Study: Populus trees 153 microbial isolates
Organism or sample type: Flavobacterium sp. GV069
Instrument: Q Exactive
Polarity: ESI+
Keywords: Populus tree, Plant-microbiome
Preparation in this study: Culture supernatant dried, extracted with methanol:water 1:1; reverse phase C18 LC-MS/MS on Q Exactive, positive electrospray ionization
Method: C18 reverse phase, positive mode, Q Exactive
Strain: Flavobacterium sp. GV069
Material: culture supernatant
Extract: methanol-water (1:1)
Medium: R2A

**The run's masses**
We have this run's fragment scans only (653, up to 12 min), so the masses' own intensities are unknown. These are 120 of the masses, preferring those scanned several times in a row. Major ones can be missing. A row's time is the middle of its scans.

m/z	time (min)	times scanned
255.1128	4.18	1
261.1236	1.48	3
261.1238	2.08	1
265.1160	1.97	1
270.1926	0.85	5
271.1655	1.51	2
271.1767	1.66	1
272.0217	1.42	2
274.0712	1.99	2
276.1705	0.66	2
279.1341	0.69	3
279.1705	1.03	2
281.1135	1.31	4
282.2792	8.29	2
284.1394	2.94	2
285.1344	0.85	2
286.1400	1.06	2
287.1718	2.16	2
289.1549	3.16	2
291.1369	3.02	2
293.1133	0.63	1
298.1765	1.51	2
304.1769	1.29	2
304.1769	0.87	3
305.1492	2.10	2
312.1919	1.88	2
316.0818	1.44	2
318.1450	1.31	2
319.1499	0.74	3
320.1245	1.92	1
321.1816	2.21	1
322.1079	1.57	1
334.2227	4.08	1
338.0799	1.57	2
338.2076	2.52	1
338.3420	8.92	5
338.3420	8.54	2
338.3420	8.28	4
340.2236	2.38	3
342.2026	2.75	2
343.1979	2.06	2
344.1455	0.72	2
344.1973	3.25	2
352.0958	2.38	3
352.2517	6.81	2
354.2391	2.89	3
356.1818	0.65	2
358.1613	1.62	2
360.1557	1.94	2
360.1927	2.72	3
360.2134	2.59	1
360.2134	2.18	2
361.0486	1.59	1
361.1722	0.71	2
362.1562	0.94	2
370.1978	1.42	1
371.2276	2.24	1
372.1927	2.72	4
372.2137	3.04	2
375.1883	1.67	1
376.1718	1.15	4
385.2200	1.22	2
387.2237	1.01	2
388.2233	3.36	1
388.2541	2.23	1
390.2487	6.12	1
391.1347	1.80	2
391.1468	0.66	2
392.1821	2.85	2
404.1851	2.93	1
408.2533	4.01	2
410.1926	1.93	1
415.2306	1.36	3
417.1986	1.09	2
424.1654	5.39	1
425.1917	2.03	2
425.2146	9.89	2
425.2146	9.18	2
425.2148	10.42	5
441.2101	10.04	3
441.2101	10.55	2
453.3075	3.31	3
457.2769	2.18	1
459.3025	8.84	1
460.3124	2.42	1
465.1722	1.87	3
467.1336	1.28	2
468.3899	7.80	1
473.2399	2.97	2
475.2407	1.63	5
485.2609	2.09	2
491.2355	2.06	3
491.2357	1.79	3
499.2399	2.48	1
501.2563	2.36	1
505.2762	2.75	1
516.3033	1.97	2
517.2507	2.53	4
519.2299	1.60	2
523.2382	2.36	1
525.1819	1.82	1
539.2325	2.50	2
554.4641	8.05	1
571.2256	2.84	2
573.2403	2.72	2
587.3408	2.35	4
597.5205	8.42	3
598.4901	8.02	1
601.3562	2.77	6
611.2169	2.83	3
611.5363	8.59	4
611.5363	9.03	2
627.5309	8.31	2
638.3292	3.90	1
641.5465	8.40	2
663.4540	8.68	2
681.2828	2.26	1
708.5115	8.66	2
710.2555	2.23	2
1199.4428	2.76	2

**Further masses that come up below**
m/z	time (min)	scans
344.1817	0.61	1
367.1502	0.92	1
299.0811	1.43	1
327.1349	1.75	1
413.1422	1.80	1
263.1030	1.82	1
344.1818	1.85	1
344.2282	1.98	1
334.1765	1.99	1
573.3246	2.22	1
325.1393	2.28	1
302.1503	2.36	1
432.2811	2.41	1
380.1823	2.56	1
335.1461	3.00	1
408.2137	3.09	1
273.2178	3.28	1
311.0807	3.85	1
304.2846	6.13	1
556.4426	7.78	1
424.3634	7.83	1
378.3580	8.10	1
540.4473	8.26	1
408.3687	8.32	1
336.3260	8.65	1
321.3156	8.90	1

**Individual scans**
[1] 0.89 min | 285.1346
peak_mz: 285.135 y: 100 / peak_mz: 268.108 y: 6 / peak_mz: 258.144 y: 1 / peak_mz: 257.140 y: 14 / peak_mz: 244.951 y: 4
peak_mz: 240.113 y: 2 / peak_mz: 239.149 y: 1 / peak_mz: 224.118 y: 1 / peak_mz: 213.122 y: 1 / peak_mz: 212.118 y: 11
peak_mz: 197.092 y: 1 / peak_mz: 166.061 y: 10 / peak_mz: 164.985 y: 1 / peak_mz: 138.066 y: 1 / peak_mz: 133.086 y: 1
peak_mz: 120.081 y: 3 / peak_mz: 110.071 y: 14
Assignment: [M+H]+ of C15H16N4O2; a weak lead is CYCLO(-HIS-PHE), O=C1NC(Cc2cnc[nH]2)C(=O)NC1Cc1ccccc1 or something close to it. Estimated probability 0.65. Likely class: Carboxylic acids and derivatives.
Peaks: 285.135: precursor | 268.108: C15H14N3O2+ loss of NH3 | 257.140: C14H17N4O+ loss of CO | 240.113: C14H14N3O+ loss of CH3NO | 224.118: C14H14N3+ loss of CH3NO2 | 212.118: C13H14N3+ loss of C2H3NO2 | 166.061: C7H8N3O2+ loss of C8H9N | 138.066: C6H8N3O+ loss of C9H9NO | 120.081: C8H10N+ loss of C7H7N3O2 | 110.071: C5H8N3+ loss of C10H9NO2

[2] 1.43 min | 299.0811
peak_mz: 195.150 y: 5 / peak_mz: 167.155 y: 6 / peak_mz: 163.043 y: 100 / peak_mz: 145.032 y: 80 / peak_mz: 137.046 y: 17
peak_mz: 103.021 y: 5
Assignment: [M+H]+ of C11H14N4O4S; a weak lead is 5'-Methylthioinosine, CSCC1OC(n2cnc3c(=O)[nH]cnc32)C(O)C1O or something close to it. Estimated probability 0.65.
Ranked candidates for C11H14N4O4S [M+H]+: 0.26 5'-Methylthioinosine, CSCC1OC(n2cnc3c(=O)[nH]cnc32)C(O)C1O | 0.04 CSC1OC(Cn2cnc3c(=O)[nH]cnc32)C(O)C1O | 0.03 CSC1C(O)C(CO)OC1n1cnc2c(=O)[nH]cnc21 | 0.67 none of these
Peaks: 163.043: C6H11O3S+ loss of C5H4N4O | 145.032: C6H9O2S+ loss of C5H6N4O2 | 137.046: C5H5N4O+ loss of C6H10O3S | 103.021: C4H7OS+ loss of C7H8N4O3

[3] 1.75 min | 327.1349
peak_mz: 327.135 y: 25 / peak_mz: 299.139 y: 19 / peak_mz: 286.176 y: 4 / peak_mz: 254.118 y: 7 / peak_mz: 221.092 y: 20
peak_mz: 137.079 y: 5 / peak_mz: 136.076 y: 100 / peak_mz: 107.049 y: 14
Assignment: [M+H]+ of C18H18N2O4; a weak lead is O=C1NC(Cc2ccc(O)cc2)C(=O)NC1Cc1ccc(O)cc1 or something close to it. Estimated probability 0.68.
Peaks: 327.135: precursor | 299.139: C17H19N2O3+ loss of CO | 254.118: C16H16NO2+ loss of C2H3NO2 | 221.092: C11H13N2O3+ loss of C7H6O | 136.076: C8H10NO+ loss of C10H9NO3 | 107.049: C7H7O+

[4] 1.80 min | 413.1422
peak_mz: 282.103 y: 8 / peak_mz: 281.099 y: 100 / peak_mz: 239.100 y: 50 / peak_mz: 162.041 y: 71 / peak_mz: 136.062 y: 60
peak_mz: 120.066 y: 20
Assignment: C15H20N6O8, [M+H]+: N6-Threonylcarbamoyladenosine or an isomer (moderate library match). CC(O)C(NC(=O)Nc1ncnc2c1ncn2C1OC(CO)C(O)C1O)C(=O)O. (Purine nucleosides).
Peaks: 281.099: C10H13N6O4+ loss of C5H8O4 | 162.041: C6H4N5O+ | 136.062: C5H6N5+ | 120.066: C4H10NO3+

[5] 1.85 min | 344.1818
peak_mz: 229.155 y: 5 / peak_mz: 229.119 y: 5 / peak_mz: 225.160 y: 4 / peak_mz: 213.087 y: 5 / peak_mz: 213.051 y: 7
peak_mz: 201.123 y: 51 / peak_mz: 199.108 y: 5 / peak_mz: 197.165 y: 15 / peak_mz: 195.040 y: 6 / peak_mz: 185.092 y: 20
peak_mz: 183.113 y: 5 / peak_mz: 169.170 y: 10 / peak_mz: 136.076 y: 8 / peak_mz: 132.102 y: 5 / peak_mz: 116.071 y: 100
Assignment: [M+H]+ of C15H25N3O6; a weak lead is Ile-Asp-Pro, CCC(C)C(N)C(=O)NC(CC(=O)O)C(=O)N1CCCC1C(=O)O or something close to it. Estimated probability 0.51. Likely class: Carboxylic acids and derivatives.
Peaks: 229.155: C11H21N2O3+ loss of C4H5NO3 | 229.119: C10H17N2O4+ loss of C5H9NO2 | 225.160: C12H21N2O2+ loss of C3H5NO4 | 213.087: C9H13N2O4+ loss of C6H13NO2 | 213.051: C8H9N2O5+ loss of C7H17NO | 201.123: C9H17N2O3+ loss of C6H9NO3 | 199.108: C9H15N2O3+ loss of C6H11NO3 | 197.165: C11H21N2O+ loss of C4H5NO5 | 185.092: C8H13N2O3+ loss of C7H13NO3 | 183.113: C9H15N2O2+ loss of C6H11NO4 | 169.170: C10H21N2+ loss of C5H5NO6 | 136.076: C8H10NO+ | 132.102: C6H14NO2+ | 116.071: C5H10NO2+

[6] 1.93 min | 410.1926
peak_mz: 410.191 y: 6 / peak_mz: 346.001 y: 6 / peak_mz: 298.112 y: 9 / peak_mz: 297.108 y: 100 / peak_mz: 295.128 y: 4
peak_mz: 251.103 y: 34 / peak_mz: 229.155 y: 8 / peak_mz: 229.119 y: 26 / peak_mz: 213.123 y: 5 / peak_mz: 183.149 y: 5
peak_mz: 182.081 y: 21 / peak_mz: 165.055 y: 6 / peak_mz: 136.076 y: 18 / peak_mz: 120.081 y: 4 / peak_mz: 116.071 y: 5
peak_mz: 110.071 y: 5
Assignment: [M+H]+ of C19H27N3O7; a weak lead is Ile-Asp-Tyr, CCC(C)C(N)C(=O)NC(CC(=O)O)C(=O)NC(Cc1ccc(O)cc1)C(=O)O or something close to it. Estimated probability 0.51.
Peaks: 410.191: precursor | 297.108: C13H17N2O6+ loss of C6H11NO | 295.128: C14H19N2O5+ loss of C5H9NO2 | 251.103: C12H15N2O4+ loss of C7H13NO3 | 229.155: C11H21N2O3+ loss of C8H7NO4 | 229.119: C10H17N2O4+ loss of C9H11NO3 | 213.123: C10H17N2O3+ loss of C9H11NO4 | 183.149: C10H19N2O+ | 182.081: C9H12NO3+ | 165.055: C9H9O3+ | 136.076: C8H10NO+ | 120.081: C8H10N+ | 116.071: C5H10NO2+ | 110.071: C5H8N3+

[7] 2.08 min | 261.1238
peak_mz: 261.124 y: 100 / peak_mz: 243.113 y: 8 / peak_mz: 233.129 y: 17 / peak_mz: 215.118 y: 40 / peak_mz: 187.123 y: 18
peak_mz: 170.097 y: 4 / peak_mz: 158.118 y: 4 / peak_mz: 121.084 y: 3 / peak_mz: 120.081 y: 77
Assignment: [M+H]+ of C14H16N2O3; probably cyclo(-L-Phe-D-6-Hyp), O=C1C(Cc2ccccc2)N=C(O)C2(O)CCCN12 or a near isomer. Estimated probability 0.72. Likely class: Carboxylic acids and derivatives.
Peaks: 261.124: precursor | 243.113: C14H15N2O2+ loss of H2O | 233.129: C13H17N2O2+ loss of CO | 215.118: C13H15N2O+ loss of CH2O2 | 187.123: C12H15N2+ loss of C2H2O3 | 170.097: C12H12N+ loss of C2H5NO3 | 120.081: C8H10N+ loss of C6H7NO3

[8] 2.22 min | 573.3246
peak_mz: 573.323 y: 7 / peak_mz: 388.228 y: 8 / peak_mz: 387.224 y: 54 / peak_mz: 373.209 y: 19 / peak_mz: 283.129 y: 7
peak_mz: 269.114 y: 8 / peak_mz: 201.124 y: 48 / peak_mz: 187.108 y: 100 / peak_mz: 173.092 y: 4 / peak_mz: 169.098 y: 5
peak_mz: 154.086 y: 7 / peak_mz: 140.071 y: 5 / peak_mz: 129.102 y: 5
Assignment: Formula C25H44N6O9, ion [M+H]+. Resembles 1,11,21-trihydroxy-1,6,11,16,21,26-hexazacyclohentriacontane-2,5,12,15,22,25-hexone (O=C1CCC(=O)N(O)CCCCCNC(=O)CCC(=O)N(O)CCCCNC(=O)CCC(=O)N(O)CCCCN1) but not peak for peak; possibly an isomer.
Peaks: 573.323: precursor | 387.224: C17H31N4O6+ loss of C8H14N2O3 | 373.209: C16H29N4O6+ | 283.129: C13H19N2O5+ | 269.114: C12H17N2O5+ | 201.124: C9H17N2O3+ | 187.108: C8H15N2O3+ | 169.098: C8H13N2O2+ | 154.086: C8H12NO2+ | 140.071: C7H10NO2+

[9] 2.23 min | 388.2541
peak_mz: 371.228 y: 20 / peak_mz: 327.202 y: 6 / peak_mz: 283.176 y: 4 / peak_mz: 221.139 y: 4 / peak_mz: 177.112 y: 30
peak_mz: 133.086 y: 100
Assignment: [M+NH4]+ of C16H34O9: Octaethylene glycol, OCCOCCOCCOCCOCCOCCOCCOCCO. Estimated probability 0.91. Likely class: Organooxygen compounds.
Ranked candidates for C16H34O9 [M+NH4]+: 0.91 Octaethylene glycol, OCCOCCOCCOCCOCCOCCOCCOCCO | 0.09 none of these
Peaks: 371.228: C16H35O9+ loss of NH3 | 327.202: C14H31O8+ loss of C2H7NO | 283.176: C12H27O7+ loss of C4H11NO2 | 177.112: C8H17O4+ | 133.086: C6H13O3+

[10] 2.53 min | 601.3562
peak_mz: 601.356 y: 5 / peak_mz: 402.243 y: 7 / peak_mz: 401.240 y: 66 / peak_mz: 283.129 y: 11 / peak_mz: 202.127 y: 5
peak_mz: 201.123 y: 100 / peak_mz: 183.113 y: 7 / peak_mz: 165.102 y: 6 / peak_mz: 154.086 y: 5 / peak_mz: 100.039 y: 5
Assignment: [M+H]+ of deferrioxamine E (C27H48N6O9); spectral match. O=C1CCC(=O)N(O)CCCCCNC(=O)CCC(=O)N(O)CCCCCNC(=O)CCC(=O)N(O)CCCCCN1. Compound class: Macrolactams.
Peaks: 601.356: precursor | 401.240: C18H33N4O6+ | 283.129: C13H19N2O5+ | 201.123: C9H17N2O3+ | 183.113: C9H15N2O2+ | 165.102: C9H13N2O+ | 154.086: C8H12NO2+ | 100.039: C4H6NO2+

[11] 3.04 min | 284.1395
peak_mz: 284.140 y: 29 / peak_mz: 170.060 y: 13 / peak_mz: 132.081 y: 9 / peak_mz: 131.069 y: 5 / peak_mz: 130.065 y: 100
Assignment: [M+H]+, C16H17N3O2, O=C1NC(Cc2c[nH]c3ccccc23)C(=O)N2CCCC12, cyclo(L-Trp-L-Pro) [level 2].
Peaks: 284.140: precursor | 170.060: C11H8NO+ loss of C5H10N2O | 132.081: C9H10N+ loss of C7H8N2O2 | 130.065: C9H8N+ indolylmethyl (quinolinium)

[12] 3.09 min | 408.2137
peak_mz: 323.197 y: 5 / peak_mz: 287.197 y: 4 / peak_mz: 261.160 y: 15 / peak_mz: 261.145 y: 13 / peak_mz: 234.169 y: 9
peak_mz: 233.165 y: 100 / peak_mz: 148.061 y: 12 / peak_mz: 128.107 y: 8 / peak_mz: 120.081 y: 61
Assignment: [M+H]+ of C20H29N3O6; a weak lead is Phe-Leu-Glu, CC(C)CC(NC(=O)C(N)Cc1ccccc1)C(=O)NC(CCC(=O)O)C(=O)O or something close to it. Estimated probability 0.53.
Ranked candidates for C20H29N3O6 [M+H]+: 0.15 Phe-Leu-Glu, CC(C)CC(NC(=O)C(N)Cc1ccccc1)C(=O)NC(CCC(=O)O)C(=O)O | 0.11 Phe-Ile-Glu, CCC(C)C(NC(=O)C(N)Cc1ccccc1)C(=O)NC(CCC(=O)O)C(=O)O | 0.03 Ile-Phe-Glu, CCC(C)C(N)C(=O)NC(Cc1ccccc1)C(=O)NC(CCC(=O)O)C(=O)O | 0.71 none of these
Peaks: 323.197: C17H27N2O4+ loss of C3H3NO2 | 287.197: C14H27N2O4+ loss of C6H3NO2 | 261.160: C15H21N2O2+ loss of C5H9NO4 | 261.145: C11H21N2O5+ loss of C9H9NO | 233.165: C14H21N2O+ loss of C6H9NO5 | 148.061: C5H10NO4+ | 128.107: C7H14NO+ | 120.081: C8H10N+

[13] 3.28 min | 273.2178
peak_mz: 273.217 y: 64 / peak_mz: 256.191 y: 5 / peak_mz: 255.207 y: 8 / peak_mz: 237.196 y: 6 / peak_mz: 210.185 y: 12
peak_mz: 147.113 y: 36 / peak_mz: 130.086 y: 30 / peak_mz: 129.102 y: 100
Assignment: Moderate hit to Lys-C8:0, CCCCCCCC(=O)NC(CCCCN)C(=O)O; C14H28N2O3 as [M+H]+. The formula is firmer than the structure.
Peaks: 273.217: precursor | 256.191: C14H26NO3+ loss of NH3 | 255.207: C14H27N2O2+ loss of H2O | 237.196: C14H25N2O+ loss of 2 H2O | 210.185: C13H24NO+ loss of CH5NO2 | 147.113: C6H15N2O2+ loss of C8H14O | 130.086: C6H12NO2+ loss of C8H17NO | 129.102: C6H13N2O+ loss of C8H16O2

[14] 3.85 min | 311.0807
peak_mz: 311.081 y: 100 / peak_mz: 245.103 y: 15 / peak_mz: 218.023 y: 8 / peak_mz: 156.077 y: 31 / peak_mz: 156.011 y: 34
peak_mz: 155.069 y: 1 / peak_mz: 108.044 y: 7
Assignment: Level 2: Sulfadimethoxine | C12H14N4O4S | [M+H]+ | COc1cc(NS(=O)(=O)c2ccc(N)cc2)nc(OC)n1. Compound class: Benzene and substituted derivatives.
Peaks: 311.081: precursor | 245.103: C12H13N4O2+ loss of H2O2S | 218.023: C6H8N3O4S+ loss of C6H7N | 156.077: C6H10N3O2+ loss of C6H5NO2S | 156.011: C6H6NO2S+ loss of C6H9N3O2 | 108.044: C6H6NO+

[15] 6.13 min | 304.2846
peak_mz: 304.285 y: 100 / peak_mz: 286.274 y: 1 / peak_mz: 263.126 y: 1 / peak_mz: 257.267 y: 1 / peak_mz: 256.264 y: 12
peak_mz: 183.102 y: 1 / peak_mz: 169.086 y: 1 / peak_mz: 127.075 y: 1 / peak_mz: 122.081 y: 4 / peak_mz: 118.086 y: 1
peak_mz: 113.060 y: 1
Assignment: [M+H]+ of C17H37NO3; a weak lead is N,N-bis(2-hydroxyethyl)tridecan-1-amine oxide, CCCCCCCCCCCCC[N+]([O-])(CCO)CCO or something close to it. Estimated probability 0.68. Likely class: Organonitrogen compounds.
Peaks: 304.285: precursor | 286.274: C17H36NO2+ loss of H2O | 256.264: C16H34NO+ loss of CH4O2 | 127.075: C7H11O2+ | 122.081: C4H12NO3+ loss of C13H26 | 118.086: C5H12NO2+ loss of C12H26O | 113.060: C6H9O2+

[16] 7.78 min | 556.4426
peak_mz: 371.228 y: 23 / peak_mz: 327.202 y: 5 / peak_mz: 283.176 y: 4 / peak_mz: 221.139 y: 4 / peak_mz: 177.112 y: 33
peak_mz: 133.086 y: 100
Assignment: [M+NH4]+ of C28H58O9; a weak lead is Octaethylene glycol monododecyl ether, CCCCCCCCCCCCOCCOCCOCCOCCOCCOCCOCCOCCO or something close to it. Estimated probability 0.68.
Peaks: 371.228: C16H35O9+ loss of C12H27N | 327.202: C14H31O8+ | 283.176: C12H27O7+ | 221.139: C10H21O5+ | 177.112: C8H17O4+ | 133.086: C6H13O3+

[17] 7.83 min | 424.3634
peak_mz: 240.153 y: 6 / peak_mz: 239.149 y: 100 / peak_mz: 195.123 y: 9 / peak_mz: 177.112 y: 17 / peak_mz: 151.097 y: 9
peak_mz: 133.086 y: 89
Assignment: [M+NH4]+ of C22H46O6; probably Laureth-5, CCCCCCCCCCCCOCCOCCOCCOCCOCCO or a near isomer. Estimated probability 0.79. Likely class: Organooxygen compounds.
Ranked candidates for C22H46O6 [M+NH4]+: 0.44 Laureth-5, CCCCCCCCCCCCOCCOCCOCCOCCOCCO | 0.17 CCCCCCCCCCC(C)OCCOCCOCCOCCOCCO | 0.04 CCCCCCCCCC(CC)OCCOCCOCCOCCOCCO | 0.03 CCCCCCCC(CCCC)OCCOCCOCCOCCOCCO | 0.32 none of these
Peaks: 239.149: C10H23O6+ loss of C12H27N | 195.123: C8H19O5+ | 151.097: C6H15O4+

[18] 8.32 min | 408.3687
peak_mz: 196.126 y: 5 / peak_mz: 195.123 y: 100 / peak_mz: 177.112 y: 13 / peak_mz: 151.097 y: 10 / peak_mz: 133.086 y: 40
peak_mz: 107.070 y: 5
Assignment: [M+NH4]+ of C22H46O5; a weak lead is 2-[2-[2-(2-tetradecoxyethoxy)ethoxy]ethoxy]ethanol, CCCCCCCCCCCCCCOCCOCCOCCOCCO or something close to it. Estimated probability 0.69.
Peaks: 195.123: C8H19O5+ | 151.097: C6H15O4+ | 107.070: C4H11O3+

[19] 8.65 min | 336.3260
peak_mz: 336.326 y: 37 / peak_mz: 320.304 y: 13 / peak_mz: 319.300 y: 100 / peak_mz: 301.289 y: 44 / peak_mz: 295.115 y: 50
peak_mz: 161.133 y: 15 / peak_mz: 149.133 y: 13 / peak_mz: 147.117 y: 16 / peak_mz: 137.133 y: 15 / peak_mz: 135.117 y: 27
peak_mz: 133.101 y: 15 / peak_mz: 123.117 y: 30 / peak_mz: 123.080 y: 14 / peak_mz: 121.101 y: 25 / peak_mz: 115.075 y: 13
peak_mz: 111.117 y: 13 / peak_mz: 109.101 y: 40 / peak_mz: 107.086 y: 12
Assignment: A weak lead: FA 22:2 amide, C22H41NO, [M+H]+. Estimated probability 0.73.
Peaks: 336.326: precursor | 319.300: C22H39O+ loss of NH3 | 301.289: C22H37+ loss of H2O + NH3 | 161.133: C12H17+ | 149.133: C11H17+ loss of C11H25NO | 147.117: C11H15+ | 137.133: C10H17+ loss of C12H25NO | 135.117: C10H15+ | 133.101: C10H13+ | 123.117: C9H15+ | 123.080: C8H11O+ | 121.101: C9H13+ | 111.117: C8H15+ | 109.101: C8H13+ | 107.086: C8H11+

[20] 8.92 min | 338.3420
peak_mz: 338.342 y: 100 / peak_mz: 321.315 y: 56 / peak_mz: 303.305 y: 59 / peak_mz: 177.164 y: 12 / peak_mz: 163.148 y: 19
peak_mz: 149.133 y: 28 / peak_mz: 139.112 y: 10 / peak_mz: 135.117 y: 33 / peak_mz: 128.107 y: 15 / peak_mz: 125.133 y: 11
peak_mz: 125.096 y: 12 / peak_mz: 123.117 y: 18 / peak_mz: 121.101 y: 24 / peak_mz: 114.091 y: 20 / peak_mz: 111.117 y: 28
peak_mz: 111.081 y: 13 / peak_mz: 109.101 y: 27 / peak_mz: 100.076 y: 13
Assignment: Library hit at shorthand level: FA 22:1 amide | C22H43NO | [M+H]+.
Peaks: 338.342: precursor | 321.315: C22H41O+ loss of NH3 | 303.305: C22H39+ loss of H2O + NH3 | 177.164: C13H21+ | 163.148: C12H19+ | 149.133: C11H17+ | 139.112: C9H15O+ loss of C13H29N | 135.117: C10H15+ | 128.107: C7H14NO+ | 125.133: C9H17+ | 123.117: C9H15+ | 121.101: C9H13+ | 114.091: C6H12NO+ | 111.117: C8H15+ | 109.101: C8H13+

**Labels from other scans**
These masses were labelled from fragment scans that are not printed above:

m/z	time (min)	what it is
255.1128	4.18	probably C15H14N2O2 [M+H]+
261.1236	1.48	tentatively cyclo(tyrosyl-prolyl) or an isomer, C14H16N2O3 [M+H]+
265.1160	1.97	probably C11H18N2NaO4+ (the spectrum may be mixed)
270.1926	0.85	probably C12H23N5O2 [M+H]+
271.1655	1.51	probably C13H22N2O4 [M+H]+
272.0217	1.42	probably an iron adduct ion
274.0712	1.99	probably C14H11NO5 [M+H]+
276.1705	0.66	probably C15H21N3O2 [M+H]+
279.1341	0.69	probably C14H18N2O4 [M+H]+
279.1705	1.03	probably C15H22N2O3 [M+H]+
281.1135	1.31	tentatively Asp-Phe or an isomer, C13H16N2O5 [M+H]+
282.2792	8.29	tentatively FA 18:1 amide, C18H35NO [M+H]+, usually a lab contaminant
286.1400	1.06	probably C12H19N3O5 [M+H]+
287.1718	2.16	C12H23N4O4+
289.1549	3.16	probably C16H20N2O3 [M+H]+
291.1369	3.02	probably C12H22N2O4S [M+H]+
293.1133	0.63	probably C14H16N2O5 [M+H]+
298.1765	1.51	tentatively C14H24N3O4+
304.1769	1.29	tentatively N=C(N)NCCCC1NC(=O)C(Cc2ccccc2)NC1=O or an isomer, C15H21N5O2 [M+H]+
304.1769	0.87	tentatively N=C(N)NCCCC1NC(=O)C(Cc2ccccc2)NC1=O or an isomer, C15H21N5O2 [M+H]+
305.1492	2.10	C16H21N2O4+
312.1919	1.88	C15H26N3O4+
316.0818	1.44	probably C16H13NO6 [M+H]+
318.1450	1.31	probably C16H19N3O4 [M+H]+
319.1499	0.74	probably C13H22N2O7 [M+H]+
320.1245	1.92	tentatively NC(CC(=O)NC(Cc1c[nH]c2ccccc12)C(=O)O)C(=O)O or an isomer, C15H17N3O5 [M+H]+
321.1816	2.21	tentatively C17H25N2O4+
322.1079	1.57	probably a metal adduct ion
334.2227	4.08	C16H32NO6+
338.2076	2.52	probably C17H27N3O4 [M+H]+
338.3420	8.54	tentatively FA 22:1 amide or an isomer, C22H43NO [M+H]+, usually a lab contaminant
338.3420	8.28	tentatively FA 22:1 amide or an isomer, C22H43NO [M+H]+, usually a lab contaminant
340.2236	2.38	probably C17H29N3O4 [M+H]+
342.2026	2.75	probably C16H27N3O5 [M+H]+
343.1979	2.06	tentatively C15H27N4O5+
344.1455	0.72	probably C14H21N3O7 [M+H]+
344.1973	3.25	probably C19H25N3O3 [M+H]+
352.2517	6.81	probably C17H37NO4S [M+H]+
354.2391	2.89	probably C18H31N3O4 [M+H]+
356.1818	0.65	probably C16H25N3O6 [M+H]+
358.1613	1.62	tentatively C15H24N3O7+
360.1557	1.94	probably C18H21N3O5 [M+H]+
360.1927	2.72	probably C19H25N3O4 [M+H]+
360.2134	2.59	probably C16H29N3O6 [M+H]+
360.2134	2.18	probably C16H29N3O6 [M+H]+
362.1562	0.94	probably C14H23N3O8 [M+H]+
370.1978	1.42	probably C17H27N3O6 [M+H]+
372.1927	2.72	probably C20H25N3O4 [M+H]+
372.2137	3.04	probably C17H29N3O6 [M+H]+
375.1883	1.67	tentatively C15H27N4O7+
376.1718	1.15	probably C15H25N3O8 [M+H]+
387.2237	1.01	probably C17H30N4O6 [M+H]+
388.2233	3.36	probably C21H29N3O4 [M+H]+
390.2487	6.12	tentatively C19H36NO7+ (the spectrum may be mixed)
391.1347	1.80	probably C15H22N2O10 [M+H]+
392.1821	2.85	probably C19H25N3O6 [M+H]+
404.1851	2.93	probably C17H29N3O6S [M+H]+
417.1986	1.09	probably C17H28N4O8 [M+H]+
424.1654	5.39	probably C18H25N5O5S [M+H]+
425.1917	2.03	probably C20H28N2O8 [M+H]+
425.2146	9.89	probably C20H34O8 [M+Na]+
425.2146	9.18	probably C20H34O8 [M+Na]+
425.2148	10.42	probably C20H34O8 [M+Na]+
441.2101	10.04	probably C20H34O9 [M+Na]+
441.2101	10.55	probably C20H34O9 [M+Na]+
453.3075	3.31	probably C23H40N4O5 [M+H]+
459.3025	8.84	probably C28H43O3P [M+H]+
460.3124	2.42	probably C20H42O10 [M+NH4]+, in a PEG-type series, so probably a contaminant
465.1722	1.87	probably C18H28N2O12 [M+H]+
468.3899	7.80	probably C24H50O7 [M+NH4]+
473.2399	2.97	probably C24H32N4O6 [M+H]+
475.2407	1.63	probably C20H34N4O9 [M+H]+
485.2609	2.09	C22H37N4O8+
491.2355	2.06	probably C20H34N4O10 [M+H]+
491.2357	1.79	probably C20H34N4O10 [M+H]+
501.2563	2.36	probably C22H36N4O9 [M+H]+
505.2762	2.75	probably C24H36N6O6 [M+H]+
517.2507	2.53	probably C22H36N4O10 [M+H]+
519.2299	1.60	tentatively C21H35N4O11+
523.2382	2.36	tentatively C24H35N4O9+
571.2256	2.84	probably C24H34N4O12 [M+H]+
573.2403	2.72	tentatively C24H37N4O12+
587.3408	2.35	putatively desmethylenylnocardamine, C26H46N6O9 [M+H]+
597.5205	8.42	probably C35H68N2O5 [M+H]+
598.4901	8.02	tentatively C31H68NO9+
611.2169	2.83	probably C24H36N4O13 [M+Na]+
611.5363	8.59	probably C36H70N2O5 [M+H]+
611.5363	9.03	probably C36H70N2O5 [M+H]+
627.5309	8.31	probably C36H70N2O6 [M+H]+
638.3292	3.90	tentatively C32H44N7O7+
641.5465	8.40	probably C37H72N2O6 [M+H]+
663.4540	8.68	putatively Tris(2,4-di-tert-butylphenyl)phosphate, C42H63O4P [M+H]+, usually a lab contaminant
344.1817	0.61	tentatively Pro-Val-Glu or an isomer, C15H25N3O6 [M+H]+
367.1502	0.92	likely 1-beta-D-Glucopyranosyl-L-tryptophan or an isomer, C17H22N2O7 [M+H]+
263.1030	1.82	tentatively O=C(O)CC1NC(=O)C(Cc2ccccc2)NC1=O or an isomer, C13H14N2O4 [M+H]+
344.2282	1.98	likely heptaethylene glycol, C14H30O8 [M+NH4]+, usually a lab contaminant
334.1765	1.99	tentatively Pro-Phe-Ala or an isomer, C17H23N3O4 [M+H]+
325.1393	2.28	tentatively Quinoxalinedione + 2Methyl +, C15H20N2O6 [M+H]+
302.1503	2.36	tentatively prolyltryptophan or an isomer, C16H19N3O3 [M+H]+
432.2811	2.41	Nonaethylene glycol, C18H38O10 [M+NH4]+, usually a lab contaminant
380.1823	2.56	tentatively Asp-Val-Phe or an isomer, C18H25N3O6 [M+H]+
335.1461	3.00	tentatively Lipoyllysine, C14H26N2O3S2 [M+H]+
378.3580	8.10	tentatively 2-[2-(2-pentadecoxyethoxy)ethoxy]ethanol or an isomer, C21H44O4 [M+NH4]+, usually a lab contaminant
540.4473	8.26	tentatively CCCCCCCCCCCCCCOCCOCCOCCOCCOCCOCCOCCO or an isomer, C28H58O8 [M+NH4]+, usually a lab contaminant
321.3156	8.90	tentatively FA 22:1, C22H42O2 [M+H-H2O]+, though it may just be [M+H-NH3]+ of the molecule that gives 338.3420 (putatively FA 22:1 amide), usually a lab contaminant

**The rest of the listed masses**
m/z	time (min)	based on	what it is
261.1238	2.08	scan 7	likely cyclo(-L-Phe-D-6-Hyp) or an isomer, C14H16N2O3 [M+H]+
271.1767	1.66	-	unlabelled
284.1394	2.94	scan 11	putatively cyclo(L-Trp-L-Pro), C16H17N3O2 [M+H]+
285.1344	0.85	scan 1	tentatively CYCLO(-HIS-PHE) or an isomer, C15H16N4O2 [M+H]+
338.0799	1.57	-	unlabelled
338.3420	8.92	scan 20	putatively FA 22:1 amide, C22H43NO [M+H]+, usually a lab contaminant
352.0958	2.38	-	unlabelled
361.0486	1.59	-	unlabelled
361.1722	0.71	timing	probably [M+NH4]+ of the molecule that gives 344.1455 (C14H21N3O7)
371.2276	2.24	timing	probably [M+H]+ of the molecule that gives 388.2541 (Octaethylene glycol), usually a lab contaminant
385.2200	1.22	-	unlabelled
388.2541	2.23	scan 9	Octaethylene glycol, C16H34O9 [M+NH4]+, usually a lab contaminant
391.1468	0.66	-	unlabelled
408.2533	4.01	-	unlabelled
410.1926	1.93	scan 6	tentatively Ile-Asp-Tyr or an isomer, C19H27N3O7 [M+H]+
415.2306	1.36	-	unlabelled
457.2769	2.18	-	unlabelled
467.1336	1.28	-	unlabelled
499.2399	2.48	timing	probably [M+H-H2O]+ of the molecule that gives 517.2507 (C22H36N4O10)
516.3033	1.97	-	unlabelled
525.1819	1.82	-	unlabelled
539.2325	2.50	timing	probably [M+Na]+ of the molecule that gives 517.2507 (C22H36N4O10)
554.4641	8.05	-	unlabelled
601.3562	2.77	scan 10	putatively deferrioxamine E, C27H48N6O9 [M+H]+
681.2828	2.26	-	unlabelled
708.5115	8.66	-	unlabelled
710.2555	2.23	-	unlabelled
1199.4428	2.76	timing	probably [2M+Na]+ of the molecule that gives 611.2169 (C24H36N4O13)
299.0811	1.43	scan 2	tentatively 5'-Methylthioinosine or an isomer, C11H14N4O4S [M+H]+
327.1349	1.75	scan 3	tentatively O=C1NC(Cc2ccc(O)cc2)C(=O)NC1Cc1ccc(O)cc1 or an isomer, C18H18N2O4 [M+H]+
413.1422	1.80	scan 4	tentatively N6-Threonylcarbamoyladenosine or an isomer, C15H20N6O8 [M+H]+
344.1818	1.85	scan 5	tentatively Ile-Asp-Pro or an isomer, C15H25N3O6 [M+H]+
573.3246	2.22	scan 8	tentatively 1,11,21-trihydroxy-1,6,11,16,21,26-hexazacyclohentriacontane-2,5,12,15,22,25-hexone or an isomer, C25H44N6O9 [M+H]+
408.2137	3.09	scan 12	tentatively Phe-Leu-Glu or an isomer, C20H29N3O6 [M+H]+
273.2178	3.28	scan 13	tentatively Lys-C8:0 or an isomer, C14H28N2O3 [M+H]+
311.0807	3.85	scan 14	putatively Sulfadimethoxine, C12H14N4O4S [M+H]+, often an added standard
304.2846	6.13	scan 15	tentatively N,N-bis(2-hydroxyethyl)tridecan-1-amine oxide or an isomer, C17H37NO3 [M+H]+, usually a lab contaminant
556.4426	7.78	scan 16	tentatively Octaethylene glycol monododecyl ether or an isomer, C28H58O9 [M+NH4]+, usually a lab contaminant
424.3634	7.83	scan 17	likely Laureth-5 or an isomer, C22H46O6 [M+NH4]+, usually a lab contaminant
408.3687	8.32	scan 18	tentatively 2-[2-[2-(2-tetradecoxyethoxy)ethoxy]ethoxy]ethanol or an isomer, C22H46O5 [M+NH4]+, usually a lab contaminant
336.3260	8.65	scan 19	tentatively FA 22:2 amide, C22H41NO [M+H]+, usually a lab contaminant

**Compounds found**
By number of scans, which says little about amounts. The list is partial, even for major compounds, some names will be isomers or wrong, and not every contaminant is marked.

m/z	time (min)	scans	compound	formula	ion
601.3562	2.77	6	putatively deferrioxamine E	C27H48N6O9	[M+H]+
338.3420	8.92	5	putatively FA 22:1 amide, usually a lab contaminant	C22H43NO	[M+H]+
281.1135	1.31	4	tentatively Asp-Phe or an isomer	C13H16N2O5	[M+H]+
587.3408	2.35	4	putatively desmethylenylnocardamine	C26H46N6O9	[M+H]+
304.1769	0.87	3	tentatively N=C(N)NCCCC1NC(=O)C(Cc2ccccc2)NC1=O or an isomer	C15H21N5O2	[M+H]+
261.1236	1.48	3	tentatively cyclo(tyrosyl-prolyl) or an isomer	C14H16N2O3	[M+H]+
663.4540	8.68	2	putatively Tris(2,4-di-tert-butylphenyl)phosphate, usually a lab contaminant	C42H63O4P	[M+H]+
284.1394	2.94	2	putatively cyclo(L-Trp-L-Pro)	C16H17N3O2	[M+H]+
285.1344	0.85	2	tentatively CYCLO(-HIS-PHE) or an isomer	C15H16N4O2	[M+H]+
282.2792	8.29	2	tentatively FA 18:1 amide, usually a lab contaminant	C18H35NO	[M+H]+
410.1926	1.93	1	tentatively Ile-Asp-Tyr or an isomer	C19H27N3O7	[M+H]+
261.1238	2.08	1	likely cyclo(-L-Phe-D-6-Hyp) or an isomer	C14H16N2O3	[M+H]+
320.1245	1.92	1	tentatively NC(CC(=O)NC(Cc1c[nH]c2ccccc12)C(=O)O)C(=O)O or an isomer	C15H17N3O5	[M+H]+
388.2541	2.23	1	Octaethylene glycol, usually a lab contaminant	C16H34O9	[M+NH4]+
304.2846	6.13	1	tentatively N,N-bis(2-hydroxyethyl)tridecan-1-amine oxide or an isomer, usually a lab contaminant	C17H37NO3	[M+H]+
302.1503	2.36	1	tentatively prolyltryptophan or an isomer	C16H19N3O3	[M+H]+
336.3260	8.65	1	tentatively FA 22:2 amide, usually a lab contaminant	C22H41NO	[M+H]+
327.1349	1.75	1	tentatively O=C1NC(Cc2ccc(O)cc2)C(=O)NC1Cc1ccc(O)cc1 or an isomer	C18H18N2O4	[M+H]+
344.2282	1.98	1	likely heptaethylene glycol, usually a lab contaminant	C14H30O8	[M+NH4]+
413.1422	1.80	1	tentatively N6-Threonylcarbamoyladenosine or an isomer	C15H20N6O8	[M+H]+
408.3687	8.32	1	tentatively 2-[2-[2-(2-tetradecoxyethoxy)ethoxy]ethoxy]ethanol or an isomer, usually a lab contaminant	C22H46O5	[M+NH4]+
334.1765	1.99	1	tentatively Pro-Phe-Ala or an isomer	C17H23N3O4	[M+H]+
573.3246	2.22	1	tentatively 1,11,21-trihydroxy-1,6,11,16,21,26-hexazacyclohentriacontane-2,5,12,15,22,25-hexone or an isomer	C25H44N6O9	[M+H]+
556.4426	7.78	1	tentatively Octaethylene glycol monododecyl ether or an isomer, usually a lab contaminant	C28H58O9	[M+NH4]+
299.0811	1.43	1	tentatively 5'-Methylthioinosine or an isomer	C11H14N4O4S	[M+H]+
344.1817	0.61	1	tentatively Pro-Val-Glu or an isomer	C15H25N3O6	[M+H]+
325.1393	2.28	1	tentatively Quinoxalinedione + 2Methyl +	C15H20N2O6	[M+H]+
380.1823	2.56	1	tentatively Asp-Val-Phe or an isomer	C18H25N3O6	[M+H]+
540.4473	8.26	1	tentatively CCCCCCCCCCCCCCOCCOCCOCCOCCOCCOCCOCCO or an isomer, usually a lab contaminant	C28H58O8	[M+NH4]+
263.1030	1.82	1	tentatively O=C(O)CC1NC(=O)C(Cc2ccccc2)NC1=O or an isomer	C13H14N2O4	[M+H]+
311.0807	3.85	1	putatively Sulfadimethoxine, often an added standard	C12H14N4O4S	[M+H]+
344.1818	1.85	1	tentatively Ile-Asp-Pro or an isomer	C15H25N3O6	[M+H]+
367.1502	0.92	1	likely 1-beta-D-Glucopyranosyl-L-tryptophan or an isomer	C17H22N2O7	[M+H]+
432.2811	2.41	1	Nonaethylene glycol, usually a lab contaminant	C18H38O10	[M+NH4]+
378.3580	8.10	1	tentatively 2-[2-(2-pentadecoxyethoxy)ethoxy]ethanol or an isomer, usually a lab contaminant	C21H44O4	[M+NH4]+
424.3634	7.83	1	likely Laureth-5 or an isomer, usually a lab contaminant	C22H46O6	[M+NH4]+
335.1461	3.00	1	tentatively Lipoyllysine	C14H26N2O3S2	[M+H]+
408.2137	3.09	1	tentatively Phe-Leu-Glu or an isomer	C20H29N3O6	[M+H]+
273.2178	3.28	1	tentatively Lys-C8:0 or an isomer	C14H28N2O3	[M+H]+